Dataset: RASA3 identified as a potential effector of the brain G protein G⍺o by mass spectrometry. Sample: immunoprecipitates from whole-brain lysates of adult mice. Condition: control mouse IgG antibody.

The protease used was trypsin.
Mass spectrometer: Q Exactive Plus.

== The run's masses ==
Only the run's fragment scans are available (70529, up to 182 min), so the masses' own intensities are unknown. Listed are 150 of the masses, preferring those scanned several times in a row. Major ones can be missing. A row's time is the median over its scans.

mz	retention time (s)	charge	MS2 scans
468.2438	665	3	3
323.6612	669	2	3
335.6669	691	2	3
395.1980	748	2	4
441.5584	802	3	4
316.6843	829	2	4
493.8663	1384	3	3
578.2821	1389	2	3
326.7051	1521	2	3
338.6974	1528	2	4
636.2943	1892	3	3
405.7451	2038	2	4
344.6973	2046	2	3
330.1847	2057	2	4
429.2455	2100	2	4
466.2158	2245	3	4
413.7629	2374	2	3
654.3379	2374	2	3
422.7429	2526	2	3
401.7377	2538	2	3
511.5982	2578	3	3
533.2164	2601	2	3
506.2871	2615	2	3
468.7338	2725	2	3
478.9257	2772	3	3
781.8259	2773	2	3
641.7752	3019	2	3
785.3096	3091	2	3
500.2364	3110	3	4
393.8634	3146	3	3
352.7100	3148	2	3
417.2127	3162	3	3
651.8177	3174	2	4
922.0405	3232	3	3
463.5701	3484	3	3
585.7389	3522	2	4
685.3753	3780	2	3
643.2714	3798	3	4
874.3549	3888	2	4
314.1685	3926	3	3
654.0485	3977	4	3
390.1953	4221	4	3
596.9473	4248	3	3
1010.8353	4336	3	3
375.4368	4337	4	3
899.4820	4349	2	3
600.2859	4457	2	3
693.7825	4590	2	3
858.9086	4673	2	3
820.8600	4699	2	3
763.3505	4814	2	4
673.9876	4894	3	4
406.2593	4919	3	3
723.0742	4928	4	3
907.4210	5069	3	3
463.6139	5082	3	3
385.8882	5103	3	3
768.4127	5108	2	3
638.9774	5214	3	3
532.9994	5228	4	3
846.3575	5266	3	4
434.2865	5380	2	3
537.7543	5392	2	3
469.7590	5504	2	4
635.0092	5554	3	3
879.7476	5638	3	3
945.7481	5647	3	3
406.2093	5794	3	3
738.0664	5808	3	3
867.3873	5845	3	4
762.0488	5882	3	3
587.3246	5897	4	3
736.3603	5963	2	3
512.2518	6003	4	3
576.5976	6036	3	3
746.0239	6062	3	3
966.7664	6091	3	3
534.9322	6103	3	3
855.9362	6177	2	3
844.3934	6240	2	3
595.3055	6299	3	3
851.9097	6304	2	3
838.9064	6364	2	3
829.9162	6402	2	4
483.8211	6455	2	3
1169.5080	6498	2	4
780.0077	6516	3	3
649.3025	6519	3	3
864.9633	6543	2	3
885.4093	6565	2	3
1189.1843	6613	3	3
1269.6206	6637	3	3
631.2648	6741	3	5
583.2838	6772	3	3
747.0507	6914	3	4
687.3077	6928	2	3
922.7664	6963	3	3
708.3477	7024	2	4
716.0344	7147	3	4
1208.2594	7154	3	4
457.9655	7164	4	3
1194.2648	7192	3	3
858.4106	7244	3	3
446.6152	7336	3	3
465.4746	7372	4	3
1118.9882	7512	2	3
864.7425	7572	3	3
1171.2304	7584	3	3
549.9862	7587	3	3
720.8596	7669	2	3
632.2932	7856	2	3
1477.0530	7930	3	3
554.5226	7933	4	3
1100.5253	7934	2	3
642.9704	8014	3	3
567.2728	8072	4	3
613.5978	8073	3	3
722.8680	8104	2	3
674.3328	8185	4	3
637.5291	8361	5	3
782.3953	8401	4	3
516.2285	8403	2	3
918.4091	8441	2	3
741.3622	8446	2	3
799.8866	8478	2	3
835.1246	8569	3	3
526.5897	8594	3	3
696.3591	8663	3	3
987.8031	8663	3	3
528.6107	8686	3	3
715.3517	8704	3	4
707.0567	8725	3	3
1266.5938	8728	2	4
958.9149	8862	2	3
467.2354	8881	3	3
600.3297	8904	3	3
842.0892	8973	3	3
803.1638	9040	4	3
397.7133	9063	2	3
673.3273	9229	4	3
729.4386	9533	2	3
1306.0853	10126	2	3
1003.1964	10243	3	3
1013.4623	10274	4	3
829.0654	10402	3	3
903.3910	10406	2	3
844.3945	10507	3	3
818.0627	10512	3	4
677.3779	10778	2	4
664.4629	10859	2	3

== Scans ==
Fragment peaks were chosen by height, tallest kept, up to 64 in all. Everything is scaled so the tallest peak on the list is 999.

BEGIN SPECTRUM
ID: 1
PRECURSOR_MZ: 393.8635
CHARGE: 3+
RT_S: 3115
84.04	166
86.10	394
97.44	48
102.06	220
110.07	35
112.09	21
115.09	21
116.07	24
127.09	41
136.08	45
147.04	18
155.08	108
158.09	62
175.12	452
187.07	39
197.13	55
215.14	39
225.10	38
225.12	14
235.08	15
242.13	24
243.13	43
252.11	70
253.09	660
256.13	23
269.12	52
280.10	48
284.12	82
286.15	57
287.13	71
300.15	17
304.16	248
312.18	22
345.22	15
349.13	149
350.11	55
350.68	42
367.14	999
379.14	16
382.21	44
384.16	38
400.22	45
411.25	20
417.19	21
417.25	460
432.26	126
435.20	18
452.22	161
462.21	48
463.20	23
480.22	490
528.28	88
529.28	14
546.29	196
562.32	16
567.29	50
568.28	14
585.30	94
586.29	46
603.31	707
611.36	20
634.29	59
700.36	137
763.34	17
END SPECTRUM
Peptide: DHNIPGELER
Estimated confidence: 99%
Protein: Myosin-10 (Myh10, Q61879)
Interpreted peaks:
84.04 → E-H2O immonium
86.10 → L/I immonium
102.06 → E immonium
110.07 → H immonium
112.09 → R-NH3 immonium
127.09 → int. PG-CO
155.08 → int. PG
158.09 → y1-NH3+
175.12 → y1+
187.07 → int. GE
215.14 → int. EL-CO
225.10 → a2+
225.12 → int. EL-H2O
235.08 → b2-H2O+
243.13 → int. EL
252.11 → int. HN
253.09 → b2+
284.12 → int. PGE
286.15 → y2-H2O+
287.13 → y2-NH3+
300.15 → int. GEL
304.16 → y2+
349.13 → b3-H2O+
350.11 → b3-NH3+
350.68 → y6++
367.14 → b3+
382.21 → int. NIPG
400.22 → y3-NH3+
417.25 → y3+
452.22 → a4+
462.21 → b4-H2O+
463.20 → b4-NH3+
480.22 → b4+
528.28 → y4-H2O+
546.29 → y4+
585.30 → y5-H2O+
603.31 → y5+
634.29 → b6+
700.36 → y6+

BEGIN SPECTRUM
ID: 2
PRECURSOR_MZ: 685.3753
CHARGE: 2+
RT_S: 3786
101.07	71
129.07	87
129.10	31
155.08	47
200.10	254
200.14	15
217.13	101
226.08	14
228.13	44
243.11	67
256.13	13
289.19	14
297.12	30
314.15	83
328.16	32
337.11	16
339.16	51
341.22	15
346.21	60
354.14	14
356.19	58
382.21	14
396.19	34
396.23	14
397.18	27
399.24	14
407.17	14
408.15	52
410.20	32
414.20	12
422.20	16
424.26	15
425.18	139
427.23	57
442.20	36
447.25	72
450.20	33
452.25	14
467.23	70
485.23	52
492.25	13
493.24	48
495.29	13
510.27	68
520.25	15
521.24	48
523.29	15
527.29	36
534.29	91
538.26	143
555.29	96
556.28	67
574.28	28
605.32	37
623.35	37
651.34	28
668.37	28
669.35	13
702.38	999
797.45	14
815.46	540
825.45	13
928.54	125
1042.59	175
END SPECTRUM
Peptide: GAAQNIIPASTGAAK
Estimated confidence: 99%
Protein: Glyceraldehyde-3-phosphate dehydrogenase (Gapdh, P16858)
Interpreted peaks:
101.07 → a2+
129.07 → b2+
129.10 → y1-H2O+
200.10 → b3+
200.14 → y2-H2O+
228.13 → int. NI
243.11 → int. QN
256.13 → int. PAS
289.19 → y3+
314.15 → int. AQN
328.16 → b4+
341.22 → int. NII
346.21 → y4+
356.19 → int. QNI
414.20 → int. PASTG
425.18 → b5-NH3+
427.23 → int. AQNI
442.20 → b5+
447.25 → y5+
485.23 → int. PASTGA
527.29 → a6+
534.29 → y6+
538.26 → b6-NH3+
555.29 → b6+
605.32 → y7+
651.34 → b7-NH3+
668.37 → b7+
702.38 → y8+
797.45 → y9-H2O+
815.46 → y9+
928.54 → y10+
1042.59 → y11+

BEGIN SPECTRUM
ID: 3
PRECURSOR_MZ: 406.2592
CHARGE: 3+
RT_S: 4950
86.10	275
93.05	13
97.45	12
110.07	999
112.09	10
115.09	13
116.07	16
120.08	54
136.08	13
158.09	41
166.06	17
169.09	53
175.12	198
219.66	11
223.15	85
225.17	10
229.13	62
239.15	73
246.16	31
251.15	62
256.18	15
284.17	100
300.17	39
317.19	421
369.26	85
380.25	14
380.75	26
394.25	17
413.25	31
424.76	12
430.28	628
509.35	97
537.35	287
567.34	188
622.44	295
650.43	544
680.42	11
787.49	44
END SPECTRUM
Peptide: VRLPALHIAAR
Estimated confidence: 99%
Protein: Ankyrin-2 (Ank2, Q8C8R3) (or a close relative)
Interpreted peaks:
86.10 → L/I immonium
110.07 → H immonium
112.09 → R-NH3 immonium
158.09 → y1-NH3+
175.12 → y1+
223.15 → int. LH-CO
229.13 → y2-NH3+
239.15 → b2-NH3+
246.16 → y2+
251.15 → int. LH
256.18 → b2+
284.17 → y5++
300.17 → y3-NH3+
317.19 → y3+
369.26 → b3+
394.25 → b7++
413.25 → y4-NH3+
424.76 → y8++
430.28 → y4+
509.35 → a5+
537.35 → b5+
567.34 → y5+
622.44 → a6+
650.43 → b6+
680.42 → y6+
787.49 → b7+

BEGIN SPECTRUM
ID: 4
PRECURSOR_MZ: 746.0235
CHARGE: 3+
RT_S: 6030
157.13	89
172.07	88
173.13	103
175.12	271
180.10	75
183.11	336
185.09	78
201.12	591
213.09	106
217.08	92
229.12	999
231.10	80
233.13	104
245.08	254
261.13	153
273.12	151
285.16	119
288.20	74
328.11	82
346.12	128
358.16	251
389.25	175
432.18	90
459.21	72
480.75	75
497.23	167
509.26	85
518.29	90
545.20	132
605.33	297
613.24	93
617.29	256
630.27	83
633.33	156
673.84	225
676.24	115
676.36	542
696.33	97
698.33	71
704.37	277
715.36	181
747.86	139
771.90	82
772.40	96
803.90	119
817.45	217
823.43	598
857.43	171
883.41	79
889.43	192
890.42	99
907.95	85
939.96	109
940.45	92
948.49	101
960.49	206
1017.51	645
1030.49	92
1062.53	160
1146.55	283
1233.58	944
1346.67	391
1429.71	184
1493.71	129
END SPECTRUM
Peptide: LDETGNLM[Oxidation]ISEGHFASETIR
Estimated confidence: 99%
Protein: Spectrin alpha chain, non-erythrocytic 1 (Sptan1, P16546)
Interpreted peaks:
172.07 → int. GN
175.12 → y1+
201.12 → a2+
213.09 → int. ET-H2O
217.08 → int. SE
229.12 → b2+
231.10 → int. ET
233.13 → int. LM[Oxidation]-CO
245.08 → int. DE
261.13 → int. LM[Oxidation]
273.12 → int. TGN
285.16 → int. GNL
288.20 → y2+
328.11 → int. DET-H2O
346.12 → int. DET
358.16 → b3+
389.25 → y3+
459.21 → b4+
480.75 → y8++
509.26 → y9++
518.29 → y4+
605.33 → y5+
617.29 → y11++
630.27 → b6+
673.84 → y12++
676.36 → y6+
771.90 → y14-CH4SO++
772.40 → y14-CH4SO++ iso1
803.90 → y14++
823.43 → y7+
857.43 → y16-CH4SO++
889.43 → y16++
907.95 → y17-CH4SO++
939.96 → y17++
960.49 → y8+
1017.51 → y9+
1146.55 → y10+
1233.58 → y11+
1346.67 → y12+
1429.71 → y13-CH4SO+
1493.71 → y13+

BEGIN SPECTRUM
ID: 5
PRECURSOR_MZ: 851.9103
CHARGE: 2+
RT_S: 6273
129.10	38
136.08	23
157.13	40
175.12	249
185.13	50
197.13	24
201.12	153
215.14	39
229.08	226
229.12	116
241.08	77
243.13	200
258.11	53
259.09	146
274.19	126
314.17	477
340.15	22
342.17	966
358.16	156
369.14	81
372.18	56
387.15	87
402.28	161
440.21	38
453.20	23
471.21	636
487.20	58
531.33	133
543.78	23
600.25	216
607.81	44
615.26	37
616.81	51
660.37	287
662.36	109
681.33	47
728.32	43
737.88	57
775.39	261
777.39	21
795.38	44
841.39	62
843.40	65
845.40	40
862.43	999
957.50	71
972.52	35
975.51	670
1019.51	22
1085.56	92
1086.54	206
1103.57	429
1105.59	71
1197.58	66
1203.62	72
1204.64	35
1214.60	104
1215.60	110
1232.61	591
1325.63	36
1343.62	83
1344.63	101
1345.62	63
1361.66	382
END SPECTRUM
Peptide: [Acetyl]-ADLEEQLSDEEKVR
Estimated confidence: 99%
Protein: F-actin-capping protein subunit alpha-2 (Capza2, P47754)
Interpreted peaks:
175.12 → y1+
201.12 → int. LS
215.14 → int. LE-CO
229.08 → b2+
229.12 → int. DL
241.08 → int. EE-H2O
243.13 → int. LE
258.11 → int. EQ
259.09 → int. EE
274.19 → y2+
314.17 → a3+
340.15 → int. DLE-H2O
342.17 → b3+
358.16 → int. DLE
369.14 → int. EEQ-H2O
372.18 → int. LEE
387.15 → int. EEQ
402.28 → y3+
453.20 → b4-H2O+
471.21 → b4+
487.20 → int. DLEE
531.33 → y4+
543.78 → y9-NH3++
600.25 → b5+
607.81 → y10-H2O++
616.81 → y10++
660.37 → y5+
681.33 → y11++
737.88 → y12++
775.39 → y6+
795.38 → y13++
841.39 → b7+
843.40 → prec-NH3++
845.40 → y7-NH3+
862.43 → y7+
957.50 → y8-H2O+
975.51 → y8+
1085.56 → y9-H2O+
1086.54 → y9-NH3+
1103.57 → y9+
1214.60 → y10-H2O+
1215.60 → y10-NH3+
1232.61 → y10+
1344.63 → y11-NH3+
1361.66 → y11+

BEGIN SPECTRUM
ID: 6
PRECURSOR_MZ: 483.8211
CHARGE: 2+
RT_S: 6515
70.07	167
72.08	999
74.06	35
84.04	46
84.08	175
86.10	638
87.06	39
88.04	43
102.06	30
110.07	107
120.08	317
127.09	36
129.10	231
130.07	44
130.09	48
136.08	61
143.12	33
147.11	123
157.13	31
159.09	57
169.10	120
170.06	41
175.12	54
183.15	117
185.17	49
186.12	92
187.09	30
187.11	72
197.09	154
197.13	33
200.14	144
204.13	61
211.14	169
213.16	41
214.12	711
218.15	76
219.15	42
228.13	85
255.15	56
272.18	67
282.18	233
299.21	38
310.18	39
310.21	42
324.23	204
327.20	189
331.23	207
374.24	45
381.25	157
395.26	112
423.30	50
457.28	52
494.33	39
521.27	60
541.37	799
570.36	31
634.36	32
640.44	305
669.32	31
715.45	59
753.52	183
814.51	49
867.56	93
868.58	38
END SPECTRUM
Peptide: VNIVPLIAK
Estimated confidence: 70%
Could also be: VNIVPILAK (25%)
These differ only by I and L, which have the same mass.
Protein: Septin-5 (Septin5, Q9Z2Q6) (or a close relative)
Interpreted peaks (best match):
70.07 → P immonium
72.08 → V immonium
84.08 → K-NH3 immonium
86.10 → L/I immonium
87.06 → N immonium
129.10 → y1-H2O+
130.09 → y1-NH3+
147.11 → y1+
183.15 → int. PL-CO
185.17 → int. IV-CO
186.12 → a2+
197.09 → b2-NH3+
197.13 → int. VP
200.14 → y2-H2O+
211.14 → int. PL
213.16 → int. IV
214.12 → b2+
218.15 → y2+
228.13 → int. NI
299.21 → a3+
310.18 → b3-NH3+
310.21 → int. IVP
324.23 → int. PLI
327.20 → b3+
331.23 → y3+
395.26 → int. PLIA
423.30 → int. IVPL
541.37 → y5+
640.44 → y6+
753.52 → y7+
867.56 → y8+

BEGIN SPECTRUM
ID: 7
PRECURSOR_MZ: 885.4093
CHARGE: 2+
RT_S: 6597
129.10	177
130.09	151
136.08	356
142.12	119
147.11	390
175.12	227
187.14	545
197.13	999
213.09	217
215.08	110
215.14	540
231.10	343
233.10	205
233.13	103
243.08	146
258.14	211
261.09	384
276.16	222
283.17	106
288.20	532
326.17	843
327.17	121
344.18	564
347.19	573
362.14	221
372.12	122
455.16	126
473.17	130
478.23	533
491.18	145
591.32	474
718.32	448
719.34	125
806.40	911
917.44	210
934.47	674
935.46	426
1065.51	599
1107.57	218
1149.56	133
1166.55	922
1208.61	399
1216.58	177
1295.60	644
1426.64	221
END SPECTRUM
Peptide: LTEMETMQSQLMAEK
Estimated confidence: 99%
Protein: Myosin-9 (Myh9, Q8VDD5)
Interpreted peaks:
129.10 → y1-H2O+
130.09 → y1-NH3+
147.11 → y1+
187.14 → a2+
197.13 → b2-H2O+
213.09 → int. TE-H2O
215.08 → int. TM-H2O
215.14 → b2+
231.10 → int. TE
233.10 → int. TM
243.08 → int. EM-H2O
258.14 → y2-H2O+
261.09 → int. EM
276.16 → y2+
326.17 → b3-H2O+
344.18 → b3+
347.19 → y3+
362.14 → int. TEM
478.23 → y4+
491.18 → int. TEME
591.32 → y5+
806.40 → y7+
917.44 → y8-NH3+
934.47 → y8+
1065.51 → y9+
1166.55 → y10+
1295.60 → y11+
1426.64 → y12+

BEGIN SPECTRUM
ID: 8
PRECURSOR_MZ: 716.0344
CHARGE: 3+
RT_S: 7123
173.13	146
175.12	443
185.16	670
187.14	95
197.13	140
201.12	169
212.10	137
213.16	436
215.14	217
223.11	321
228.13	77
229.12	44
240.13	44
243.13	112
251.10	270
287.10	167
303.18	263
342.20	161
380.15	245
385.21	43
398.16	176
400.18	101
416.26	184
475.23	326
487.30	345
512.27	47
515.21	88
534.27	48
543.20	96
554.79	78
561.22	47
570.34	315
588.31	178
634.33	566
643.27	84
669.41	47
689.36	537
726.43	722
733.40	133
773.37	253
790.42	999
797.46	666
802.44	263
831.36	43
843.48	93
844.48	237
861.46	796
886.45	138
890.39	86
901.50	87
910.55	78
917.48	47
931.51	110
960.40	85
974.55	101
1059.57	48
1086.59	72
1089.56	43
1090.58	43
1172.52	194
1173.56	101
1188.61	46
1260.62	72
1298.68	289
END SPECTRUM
Peptide: VIESTQDLGNDLAGVM[Oxidation]ALQR
Estimated confidence: 99%
Protein: Spectrin beta chain, non-erythrocytic 1 (Sptbn1, Q62261)
Interpreted peaks:
175.12 → y1+
185.16 → a2+
201.12 → int. DL-CO
213.16 → b2+
215.14 → int. IE-CO
228.13 → int. AGV
229.12 → int. DL
243.13 → int. IE
287.10 → int. GND
303.18 → y2+
342.20 → b3+
400.18 → int. DLGN
416.26 → y3+
487.30 → y4+
512.27 → b5-H2O+
570.34 → y5-CH4SO+
634.33 → y5+
669.41 → y6-CH4SO+
726.43 → y7-CH4SO+
733.40 → y6+
773.37 → b7+
790.42 → y7+
797.46 → y8-CH4SO+
861.46 → y8+
886.45 → b8+
910.55 → y9-CH4SO+
974.55 → y9+
1089.56 → y10+
1172.52 → b11+
1260.62 → y12+

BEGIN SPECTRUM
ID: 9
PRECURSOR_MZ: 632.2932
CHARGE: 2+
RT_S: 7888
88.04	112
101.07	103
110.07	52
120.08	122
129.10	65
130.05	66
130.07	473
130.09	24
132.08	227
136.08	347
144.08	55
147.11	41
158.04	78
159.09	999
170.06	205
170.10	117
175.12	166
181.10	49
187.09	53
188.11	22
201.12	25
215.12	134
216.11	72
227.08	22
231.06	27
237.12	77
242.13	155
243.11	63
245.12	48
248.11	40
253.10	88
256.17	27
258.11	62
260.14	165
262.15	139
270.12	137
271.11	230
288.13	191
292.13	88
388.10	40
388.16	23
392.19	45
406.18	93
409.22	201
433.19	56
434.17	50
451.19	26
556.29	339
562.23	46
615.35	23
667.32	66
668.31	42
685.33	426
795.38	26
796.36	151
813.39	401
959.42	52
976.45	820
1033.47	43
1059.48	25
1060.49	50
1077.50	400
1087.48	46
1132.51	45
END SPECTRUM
Peptide: WTYQEFFSR
Estimated confidence: 99%
Protein: Unconventional myosin-Va (Myo5a, Q99104)
Interpreted peaks:
101.07 → Q immonium
120.08 → F immonium
136.08 → Y immonium
159.09 → W immonium
175.12 → y1+
245.12 → y2-NH3+
258.11 → int. QE
260.14 → a2+
262.15 → y2+
270.12 → b2-H2O+
288.13 → b2+
292.13 → int. YQ
392.19 → y3-NH3+
409.22 → y3+
433.19 → b3-H2O+
451.19 → b3+
556.29 → y4+
562.23 → b4-NH3+
667.32 → y5-H2O+
668.31 → y5-NH3+
685.33 → y5+
795.38 → y6-H2O+
796.36 → y6-NH3+
813.39 → y6+
959.42 → y7-NH3+
976.45 → y7+
1059.48 → y8-H2O+
1077.50 → y8+

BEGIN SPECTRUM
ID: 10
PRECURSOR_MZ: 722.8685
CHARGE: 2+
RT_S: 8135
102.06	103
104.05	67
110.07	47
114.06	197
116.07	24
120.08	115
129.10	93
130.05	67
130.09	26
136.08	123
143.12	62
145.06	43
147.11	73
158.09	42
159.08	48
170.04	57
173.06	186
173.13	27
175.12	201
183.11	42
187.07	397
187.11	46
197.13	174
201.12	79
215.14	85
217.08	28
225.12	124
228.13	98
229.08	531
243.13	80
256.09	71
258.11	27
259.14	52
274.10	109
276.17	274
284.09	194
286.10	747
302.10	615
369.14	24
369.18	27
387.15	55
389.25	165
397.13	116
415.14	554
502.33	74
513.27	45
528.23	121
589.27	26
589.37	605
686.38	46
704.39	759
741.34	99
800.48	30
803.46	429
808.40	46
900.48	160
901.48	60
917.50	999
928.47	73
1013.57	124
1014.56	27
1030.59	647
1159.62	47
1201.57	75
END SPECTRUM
Peptide: [Acetyl]-ADGELNVDSLITR
Estimated confidence: 99%
Protein: Serine/threonine-protein phosphatase PP1-beta catalytic subunit (Ppp1cb, P62141)
Interpreted peaks:
102.06 → E immonium
114.06 → b1+
145.06 → int. DG-CO
158.09 → y1-NH3+
159.08 → int. GE-CO
173.06 → int. DG
173.13 → int. SL-CO
175.12 → y1+
183.11 → int. SL-H2O
187.07 → int. GE
197.13 → int. IT-H2O
201.12 → int. SL
215.14 → int. IT
225.12 → int. EL-H2O
228.13 → int. LN
229.08 → b2+
243.13 → int. EL
258.11 → a3+
259.14 → y2-NH3+
276.17 → y2+
284.09 → int. DGE-H2O
286.10 → b3+
302.10 → int. DGE
387.15 → a4+
389.25 → y3+
397.13 → b4-H2O+
415.14 → b4+
502.33 → y4+
528.23 → b5+
589.37 → y5+
686.38 → y6-H2O+
704.39 → y6+
741.34 → b7+
803.46 → y7+
900.48 → y8-NH3+
917.50 → y8+
1030.59 → y9+
1159.62 → y10+

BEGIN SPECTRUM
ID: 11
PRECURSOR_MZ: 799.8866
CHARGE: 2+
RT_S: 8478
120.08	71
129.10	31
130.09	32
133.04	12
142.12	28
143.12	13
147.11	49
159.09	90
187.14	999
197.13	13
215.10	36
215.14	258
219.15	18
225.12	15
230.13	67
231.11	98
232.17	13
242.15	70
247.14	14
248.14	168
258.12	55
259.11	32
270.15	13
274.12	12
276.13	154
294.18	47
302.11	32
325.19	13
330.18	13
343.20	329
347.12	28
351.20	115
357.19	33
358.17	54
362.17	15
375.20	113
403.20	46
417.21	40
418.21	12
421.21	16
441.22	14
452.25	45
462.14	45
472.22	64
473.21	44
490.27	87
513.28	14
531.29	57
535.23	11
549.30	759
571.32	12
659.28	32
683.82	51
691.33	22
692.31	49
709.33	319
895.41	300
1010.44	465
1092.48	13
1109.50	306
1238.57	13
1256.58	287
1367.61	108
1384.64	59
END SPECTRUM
Peptide: TIQFVDWC[Carbamidomethyl]PTGFK
Estimated confidence: 99%
Protein: Tubulin alpha-1A chain (Tuba1a, P68369) (or a close relative)
Interpreted peaks:
120.08 → F immonium
129.10 → y1-H2O+
130.09 → y1-NH3+
133.04 → C(cam) immonium
147.11 → y1+
159.09 → W immonium
187.14 → a2+
197.13 → b2-H2O+
215.10 → int. VD
215.14 → b2+
219.15 → int. FV-CO
242.15 → int. IQ
247.14 → int. FV
248.14 → int. QF-CO
274.12 → int. DW-CO
276.13 → int. QF
294.18 → y2+
302.11 → int. DW
325.19 → b3-H2O+
343.20 → b3+
347.12 → int. WC[Carbamidomethyl]
351.20 → y3+
362.17 → int. FVD
375.20 → int. QFV
403.20 → int. PTGF
452.25 → y4+
462.14 → int. DWC[Carbamidomethyl]
531.29 → y5-H2O+
549.30 → y5+
571.32 → b5-H2O+
683.82 → y11-H2O++
692.31 → y6-NH3+
709.33 → y6+
895.41 → y7+
1010.44 → y8+
1092.48 → y9-NH3+
1109.50 → y9+
1238.57 → y10-H2O+
1256.58 → y10+
1367.61 → y11-NH3+
1384.64 → y11+

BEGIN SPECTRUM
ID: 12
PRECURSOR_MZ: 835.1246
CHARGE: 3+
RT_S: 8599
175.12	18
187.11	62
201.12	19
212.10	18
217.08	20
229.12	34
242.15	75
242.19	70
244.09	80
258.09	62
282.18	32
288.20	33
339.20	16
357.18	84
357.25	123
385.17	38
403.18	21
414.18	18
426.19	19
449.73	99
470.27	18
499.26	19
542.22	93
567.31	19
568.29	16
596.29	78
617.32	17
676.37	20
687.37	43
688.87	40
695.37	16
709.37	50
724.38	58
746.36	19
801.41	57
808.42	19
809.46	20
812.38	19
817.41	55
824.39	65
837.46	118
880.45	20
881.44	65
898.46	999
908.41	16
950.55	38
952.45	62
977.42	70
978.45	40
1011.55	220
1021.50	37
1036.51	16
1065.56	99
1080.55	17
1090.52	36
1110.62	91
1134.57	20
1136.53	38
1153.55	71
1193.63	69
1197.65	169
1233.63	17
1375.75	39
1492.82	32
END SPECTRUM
Peptide: LKPC[Carbamidomethyl]PAGIIDQLSVIPNSNEPLK
Estimated confidence: 99%
Protein: WD repeat-containing protein 7 (Wdr7, Q920I9)
Interpreted peaks:
187.11 → int. SV
201.12 → int. LS
212.10 → int. PN
229.12 → int. ID
242.15 → int. QL
242.19 → b2+
244.09 → int. DQ
258.09 → int. PC[Carbamidomethyl]
339.20 → int. PAGI
357.18 → int. IDQ
357.25 → y3+
449.73 → y8++
542.22 → int. PNSNE
567.31 → int. PAGIID
596.29 → int. PC[Carbamidomethyl]PAGI
687.37 → y6+
688.87 → b13-NH3++
724.38 → b7+
801.41 → y7+
837.46 → b8+
880.45 → y8-H2O+
881.44 → y8-NH3+
898.46 → y8+
950.55 → b9+
1011.55 → y9+
1065.56 → b10+
1110.62 → y10+
1193.63 → b11+
1197.65 → y11+
1375.75 → b13-H2O+
1492.82 → b14+

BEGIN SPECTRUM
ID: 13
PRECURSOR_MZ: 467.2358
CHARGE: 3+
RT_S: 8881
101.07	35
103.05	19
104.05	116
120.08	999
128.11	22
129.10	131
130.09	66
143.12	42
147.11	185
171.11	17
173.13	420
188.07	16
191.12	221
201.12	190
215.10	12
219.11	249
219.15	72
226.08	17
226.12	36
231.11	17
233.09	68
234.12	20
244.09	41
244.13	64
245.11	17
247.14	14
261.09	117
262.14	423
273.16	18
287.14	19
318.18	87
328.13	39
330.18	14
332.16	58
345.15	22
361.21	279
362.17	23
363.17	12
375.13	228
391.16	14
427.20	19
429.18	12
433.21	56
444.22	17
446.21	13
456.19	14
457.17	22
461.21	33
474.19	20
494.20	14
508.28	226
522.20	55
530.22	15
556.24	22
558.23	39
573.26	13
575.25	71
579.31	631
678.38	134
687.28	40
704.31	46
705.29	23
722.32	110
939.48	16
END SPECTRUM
Peptide: TVMENFVAFVDK
Estimated confidence: 99%
Protein: Albumin (ALB, P02769, Bos taurus), a common contaminant
Interpreted peaks:
104.05 → M immonium
120.08 → F immonium
129.10 → y1-H2O+
130.09 → y1-NH3+
143.12 → int. VA-CO
147.11 → y1+
171.11 → int. VA
173.13 → a2+
191.12 → int. AF-CO
201.12 → b2+
215.10 → int. VD
219.11 → int. AF
219.15 → int. FV-CO
226.08 → int. EN-H2O
231.11 → int. VM
233.09 → int. ME-CO
244.09 → int. EN
244.13 → y2-H2O+
245.11 → y2-NH3+
247.14 → int. FV
261.09 → int. ME
262.14 → y2+
318.18 → int. FVA
332.16 → b3+
361.21 → y3+
362.17 → int. FVD
375.13 → int. MEN
391.16 → int. ENF
433.21 → int. AFVD
461.21 → b4+
508.28 → y4+
522.20 → int. MENF
558.23 → b5-NH3+
575.25 → b5+
579.31 → y5+
678.38 → y6+
704.31 → b6-H2O+
705.29 → b6-NH3+
722.32 → b6+
939.48 → y8+

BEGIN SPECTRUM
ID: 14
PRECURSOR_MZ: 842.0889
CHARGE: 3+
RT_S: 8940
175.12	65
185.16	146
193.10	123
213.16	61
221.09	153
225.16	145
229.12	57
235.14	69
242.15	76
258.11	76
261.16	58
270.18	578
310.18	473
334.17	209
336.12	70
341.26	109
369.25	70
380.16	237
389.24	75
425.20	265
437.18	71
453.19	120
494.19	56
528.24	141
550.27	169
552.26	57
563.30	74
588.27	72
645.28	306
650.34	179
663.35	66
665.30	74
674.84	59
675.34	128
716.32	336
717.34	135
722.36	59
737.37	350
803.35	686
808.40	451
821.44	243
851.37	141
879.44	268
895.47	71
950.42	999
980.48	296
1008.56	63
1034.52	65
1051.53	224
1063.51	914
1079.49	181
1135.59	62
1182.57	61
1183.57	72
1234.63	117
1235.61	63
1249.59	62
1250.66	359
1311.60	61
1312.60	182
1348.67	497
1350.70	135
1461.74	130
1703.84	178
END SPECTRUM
Peptide: VGLVEWHPTTNNILFSAGYDYK
Estimated confidence: 99%
Protein: Coronin-2B (Coro2b, Q8BH44)
Interpreted peaks:
185.16 → int. LV-CO
193.10 → int. GY-CO
213.16 → int. LV
221.09 → int. GY
229.12 → int. VE
261.16 → int. LF
270.18 → b3+
310.18 → y2+
336.12 → int. GYD
341.26 → a4+
369.25 → b4+
425.20 → y3+
453.19 → int. EWH
528.24 → int. PTTNN
588.27 → y4+
645.28 → y5+
674.84 → b12++
716.32 → y6+
803.35 → y7+
821.44 → b7+
950.42 → y8+
1063.51 → y9+
1234.63 → b11+
1348.67 → b12+
1461.74 → b13+
1703.84 → y15+

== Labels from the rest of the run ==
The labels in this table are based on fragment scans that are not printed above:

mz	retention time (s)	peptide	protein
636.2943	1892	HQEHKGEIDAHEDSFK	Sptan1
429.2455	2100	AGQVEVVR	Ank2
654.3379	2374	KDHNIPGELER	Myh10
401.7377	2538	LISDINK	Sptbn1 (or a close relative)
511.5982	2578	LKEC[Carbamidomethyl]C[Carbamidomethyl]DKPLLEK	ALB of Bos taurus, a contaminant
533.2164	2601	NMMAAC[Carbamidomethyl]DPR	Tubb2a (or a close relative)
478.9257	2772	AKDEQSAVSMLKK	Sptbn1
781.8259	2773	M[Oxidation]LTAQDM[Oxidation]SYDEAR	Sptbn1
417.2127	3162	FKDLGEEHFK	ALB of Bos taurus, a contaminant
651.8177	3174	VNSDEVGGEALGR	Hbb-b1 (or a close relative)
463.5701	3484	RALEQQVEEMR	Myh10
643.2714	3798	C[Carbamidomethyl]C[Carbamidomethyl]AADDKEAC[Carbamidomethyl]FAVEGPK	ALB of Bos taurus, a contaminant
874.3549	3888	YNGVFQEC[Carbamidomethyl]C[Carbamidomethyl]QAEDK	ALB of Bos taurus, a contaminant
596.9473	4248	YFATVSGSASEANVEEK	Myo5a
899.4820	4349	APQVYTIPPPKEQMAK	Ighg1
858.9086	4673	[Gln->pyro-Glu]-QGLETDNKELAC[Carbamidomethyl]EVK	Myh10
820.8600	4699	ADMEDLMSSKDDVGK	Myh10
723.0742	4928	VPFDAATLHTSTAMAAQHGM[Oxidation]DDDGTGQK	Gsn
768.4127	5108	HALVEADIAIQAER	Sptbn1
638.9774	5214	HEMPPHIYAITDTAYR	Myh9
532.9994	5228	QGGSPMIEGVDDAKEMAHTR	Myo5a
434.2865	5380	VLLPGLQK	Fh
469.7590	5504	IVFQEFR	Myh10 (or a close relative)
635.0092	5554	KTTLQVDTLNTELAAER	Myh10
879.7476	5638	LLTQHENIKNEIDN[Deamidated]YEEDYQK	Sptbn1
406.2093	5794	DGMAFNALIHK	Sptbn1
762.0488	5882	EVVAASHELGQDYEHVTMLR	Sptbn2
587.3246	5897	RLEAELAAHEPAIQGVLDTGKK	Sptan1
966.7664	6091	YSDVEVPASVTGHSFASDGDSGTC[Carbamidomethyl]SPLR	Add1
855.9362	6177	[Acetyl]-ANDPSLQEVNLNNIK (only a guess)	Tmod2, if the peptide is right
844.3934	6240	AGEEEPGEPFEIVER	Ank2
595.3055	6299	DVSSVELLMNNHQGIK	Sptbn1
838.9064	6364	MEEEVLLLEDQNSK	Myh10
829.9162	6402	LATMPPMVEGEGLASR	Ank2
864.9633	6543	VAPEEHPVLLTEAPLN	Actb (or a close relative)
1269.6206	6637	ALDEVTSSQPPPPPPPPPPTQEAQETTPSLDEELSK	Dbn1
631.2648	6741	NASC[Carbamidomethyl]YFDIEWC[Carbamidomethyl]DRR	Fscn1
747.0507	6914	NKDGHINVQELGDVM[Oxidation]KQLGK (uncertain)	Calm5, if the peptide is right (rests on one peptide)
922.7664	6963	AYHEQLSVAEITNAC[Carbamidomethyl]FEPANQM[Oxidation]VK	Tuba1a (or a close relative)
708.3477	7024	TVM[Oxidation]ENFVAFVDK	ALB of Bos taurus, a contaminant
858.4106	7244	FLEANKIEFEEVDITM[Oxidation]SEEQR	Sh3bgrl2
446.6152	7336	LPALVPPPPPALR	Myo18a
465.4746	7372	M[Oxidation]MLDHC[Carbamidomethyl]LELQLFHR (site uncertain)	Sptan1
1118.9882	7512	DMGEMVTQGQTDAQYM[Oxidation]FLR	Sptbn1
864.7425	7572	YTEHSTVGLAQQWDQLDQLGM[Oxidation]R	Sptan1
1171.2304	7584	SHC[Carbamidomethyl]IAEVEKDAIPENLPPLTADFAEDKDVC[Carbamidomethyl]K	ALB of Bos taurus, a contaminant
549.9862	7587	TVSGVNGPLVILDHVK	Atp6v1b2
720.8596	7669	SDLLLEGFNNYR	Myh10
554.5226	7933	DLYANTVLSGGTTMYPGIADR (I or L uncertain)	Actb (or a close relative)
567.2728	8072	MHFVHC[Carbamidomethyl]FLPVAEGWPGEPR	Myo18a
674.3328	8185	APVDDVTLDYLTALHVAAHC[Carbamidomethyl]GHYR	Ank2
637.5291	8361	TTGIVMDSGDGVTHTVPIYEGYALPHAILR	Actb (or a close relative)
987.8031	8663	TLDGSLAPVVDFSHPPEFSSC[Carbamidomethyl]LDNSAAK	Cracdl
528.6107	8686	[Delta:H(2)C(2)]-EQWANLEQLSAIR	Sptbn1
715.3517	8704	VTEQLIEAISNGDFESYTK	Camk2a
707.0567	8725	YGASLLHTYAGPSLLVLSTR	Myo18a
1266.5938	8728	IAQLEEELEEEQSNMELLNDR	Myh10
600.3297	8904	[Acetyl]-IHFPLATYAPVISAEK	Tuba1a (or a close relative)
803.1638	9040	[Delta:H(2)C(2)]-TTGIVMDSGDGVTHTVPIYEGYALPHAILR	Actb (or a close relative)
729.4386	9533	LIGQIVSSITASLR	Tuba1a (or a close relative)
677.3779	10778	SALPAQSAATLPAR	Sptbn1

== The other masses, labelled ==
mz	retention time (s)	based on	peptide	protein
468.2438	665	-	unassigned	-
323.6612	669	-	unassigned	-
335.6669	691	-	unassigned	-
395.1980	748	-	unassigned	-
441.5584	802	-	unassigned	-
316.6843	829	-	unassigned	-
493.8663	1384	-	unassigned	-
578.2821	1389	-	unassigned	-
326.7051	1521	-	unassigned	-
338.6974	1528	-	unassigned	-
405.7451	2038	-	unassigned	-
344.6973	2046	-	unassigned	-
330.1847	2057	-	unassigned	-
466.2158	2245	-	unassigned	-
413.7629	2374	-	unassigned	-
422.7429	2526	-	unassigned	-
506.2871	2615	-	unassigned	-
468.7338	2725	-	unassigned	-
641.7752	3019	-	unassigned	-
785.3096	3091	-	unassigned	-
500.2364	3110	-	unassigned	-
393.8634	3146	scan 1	DHNIPGELER	Myh10
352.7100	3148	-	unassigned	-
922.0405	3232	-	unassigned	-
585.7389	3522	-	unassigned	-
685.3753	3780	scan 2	GAAQNIIPASTGAAK	Gapdh
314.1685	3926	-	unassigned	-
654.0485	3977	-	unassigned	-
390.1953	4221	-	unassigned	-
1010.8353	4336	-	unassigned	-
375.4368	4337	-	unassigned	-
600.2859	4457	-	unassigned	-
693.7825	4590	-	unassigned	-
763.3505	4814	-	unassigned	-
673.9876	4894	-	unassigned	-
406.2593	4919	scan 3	VRLPALHIAAR	Ank2 (or a close relative)
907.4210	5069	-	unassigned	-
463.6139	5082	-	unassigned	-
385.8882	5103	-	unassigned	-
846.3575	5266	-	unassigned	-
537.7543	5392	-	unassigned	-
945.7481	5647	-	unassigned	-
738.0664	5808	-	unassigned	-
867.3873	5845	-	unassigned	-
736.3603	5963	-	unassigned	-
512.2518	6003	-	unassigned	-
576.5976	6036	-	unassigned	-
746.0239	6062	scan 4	LDETGNLM[Oxidation]ISEGHFASETIR	Sptan1
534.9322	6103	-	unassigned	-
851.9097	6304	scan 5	[Acetyl]-ADLEEQLSDEEKVR	Capza2
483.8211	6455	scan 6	VNIVPLIAK (I or L uncertain)	Septin5 (or a close relative)
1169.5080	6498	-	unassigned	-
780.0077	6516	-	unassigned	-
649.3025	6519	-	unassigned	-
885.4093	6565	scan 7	LTEMETMQSQLMAEK	Myh9
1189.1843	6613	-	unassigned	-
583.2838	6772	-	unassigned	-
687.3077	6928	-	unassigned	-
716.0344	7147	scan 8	VIESTQDLGNDLAGVM[Oxidation]ALQR	Sptbn1
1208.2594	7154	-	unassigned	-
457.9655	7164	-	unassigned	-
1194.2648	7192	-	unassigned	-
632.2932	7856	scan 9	WTYQEFFSR	Myo5a
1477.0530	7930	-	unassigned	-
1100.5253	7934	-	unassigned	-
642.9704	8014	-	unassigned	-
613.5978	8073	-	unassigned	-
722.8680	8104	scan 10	[Acetyl]-ADGELNVDSLITR	Ppp1cb
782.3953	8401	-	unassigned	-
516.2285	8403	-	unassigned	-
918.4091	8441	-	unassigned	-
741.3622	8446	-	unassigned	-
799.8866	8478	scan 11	TIQFVDWC[Carbamidomethyl]PTGFK	Tuba1a (or a close relative)
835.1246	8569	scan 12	LKPC[Carbamidomethyl]PAGIIDQLSVIPNSNEPLK	Wdr7
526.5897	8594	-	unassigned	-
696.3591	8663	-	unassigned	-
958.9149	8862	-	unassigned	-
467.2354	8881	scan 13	TVMENFVAFVDK	ALB of Bos taurus, a contaminant
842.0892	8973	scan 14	VGLVEWHPTTNNILFSAGYDYK	Coro2b
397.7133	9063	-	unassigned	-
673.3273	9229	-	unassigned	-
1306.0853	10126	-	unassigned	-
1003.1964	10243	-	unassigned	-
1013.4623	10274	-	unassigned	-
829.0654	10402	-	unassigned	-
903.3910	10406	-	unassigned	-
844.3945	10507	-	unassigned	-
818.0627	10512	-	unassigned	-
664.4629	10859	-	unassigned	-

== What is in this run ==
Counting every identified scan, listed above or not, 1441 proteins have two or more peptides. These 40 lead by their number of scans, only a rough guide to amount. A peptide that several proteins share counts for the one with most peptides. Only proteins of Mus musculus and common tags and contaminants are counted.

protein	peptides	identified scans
Actin, cytoplasmic 1 (Actb, P60710)	146	2043
Myosin-10 (Myh10, Q61879)	264	1531
Spectrin alpha chain, non-erythrocytic 1 (Sptan1, P16546)	291	1322
Spectrin beta chain, non-erythrocytic 1 (Sptbn1, Q62261)	263	1036
Myosin-9 (Myh9, Q8VDD5)	191	833
Ankyrin-2 (Ank2, Q8C8R3)	259	814
Unconventional myosin-Va (Myo5a, Q99104)	175	661
Albumin (ALB, P02769, Bos taurus), a common contaminant	94	644
Unconventional myosin-XVIIIa (Myo18a, Q9JMH9)	152	364
Spectrin beta chain (Sptbn2, Q68FG2)	148	329
Tubulin beta-2A chain (Tubb2a, Q7TMM9)	47	323
Tubulin alpha-1A chain (Tuba1a, P68369) (or a close relative)	38	291
Myosin-14 (Myh14, Q6URW6)	129	234
Drebrin (Dbn1, Q9QXS6)	59	208
Unconventional myosin-VI (Myo6, Q64331)	100	206
Myosin phosphatase Rho-interacting protein (Mprip, Q5SWZ5)	128	200
Calcium/calmodulin-dependent protein kinase type II subunit beta (Camk2b, P28652)	40	157
Alpha-actinin-4 (Actn4, P57780)	71	155
Gelsolin (Gsn, P13020)	49	154
Myosin-11 (Myh11, O08638)	92	149
Clathrin heavy chain 1 (Cltc, Q68FD5)	77	137
Cytoplasmic dynein 1 heavy chain 1 (Dync1h1, Q9JHU4)	115	130
Signal-induced proliferation-associated 1-like protein 1 (Sipa1l1, Q8C0T5)	89	126
Fascin (Fscn1, Q61553)	38	126
Plectin (Plec, Q9QXS1)	109	119
Ig gamma-1 chain C region, membrane-bound form (Ighg1, P01869)	20	114
Tropomodulin-2 (Tmod2, Q9JKK7)	35	111
DmX-like protein 2 (Dmxl2, Q8BPN8)	85	103
Heat shock cognate 71 kDa protein (Hspa8, P63017)	41	103
Dynamin-1 (Dnm1, P39053)	57	100
Calcium/calmodulin-dependent protein kinase type II subunit alpha (Camk2a, P11798)	26	99
[F-actin]-monooxygenase MICAL3 (Mical3, Q8CJ19)	78	98
Alpha-adducin (Add1, Q9QYC0)	40	98
Dihydropyrimidinase-related protein 2 (Dpysl2, O08553)	33	97
Glyceraldehyde-3-phosphate dehydrogenase (Gapdh, P16858)	26	97
AP-2 complex subunit beta (Ap2b1, Q9DBG3)	50	96
Neurabin-2 (Ppp1r9b, Q6R891)	42	93
Sodium/potassium-transporting ATPase subunit alpha-3 (Atp1a3, Q6PIC6)	48	92
Coronin-2B (Coro2b, Q8BH44)	34	91
SRC kinase signaling inhibitor 1 (Srcin1, Q9QWI6)	59	87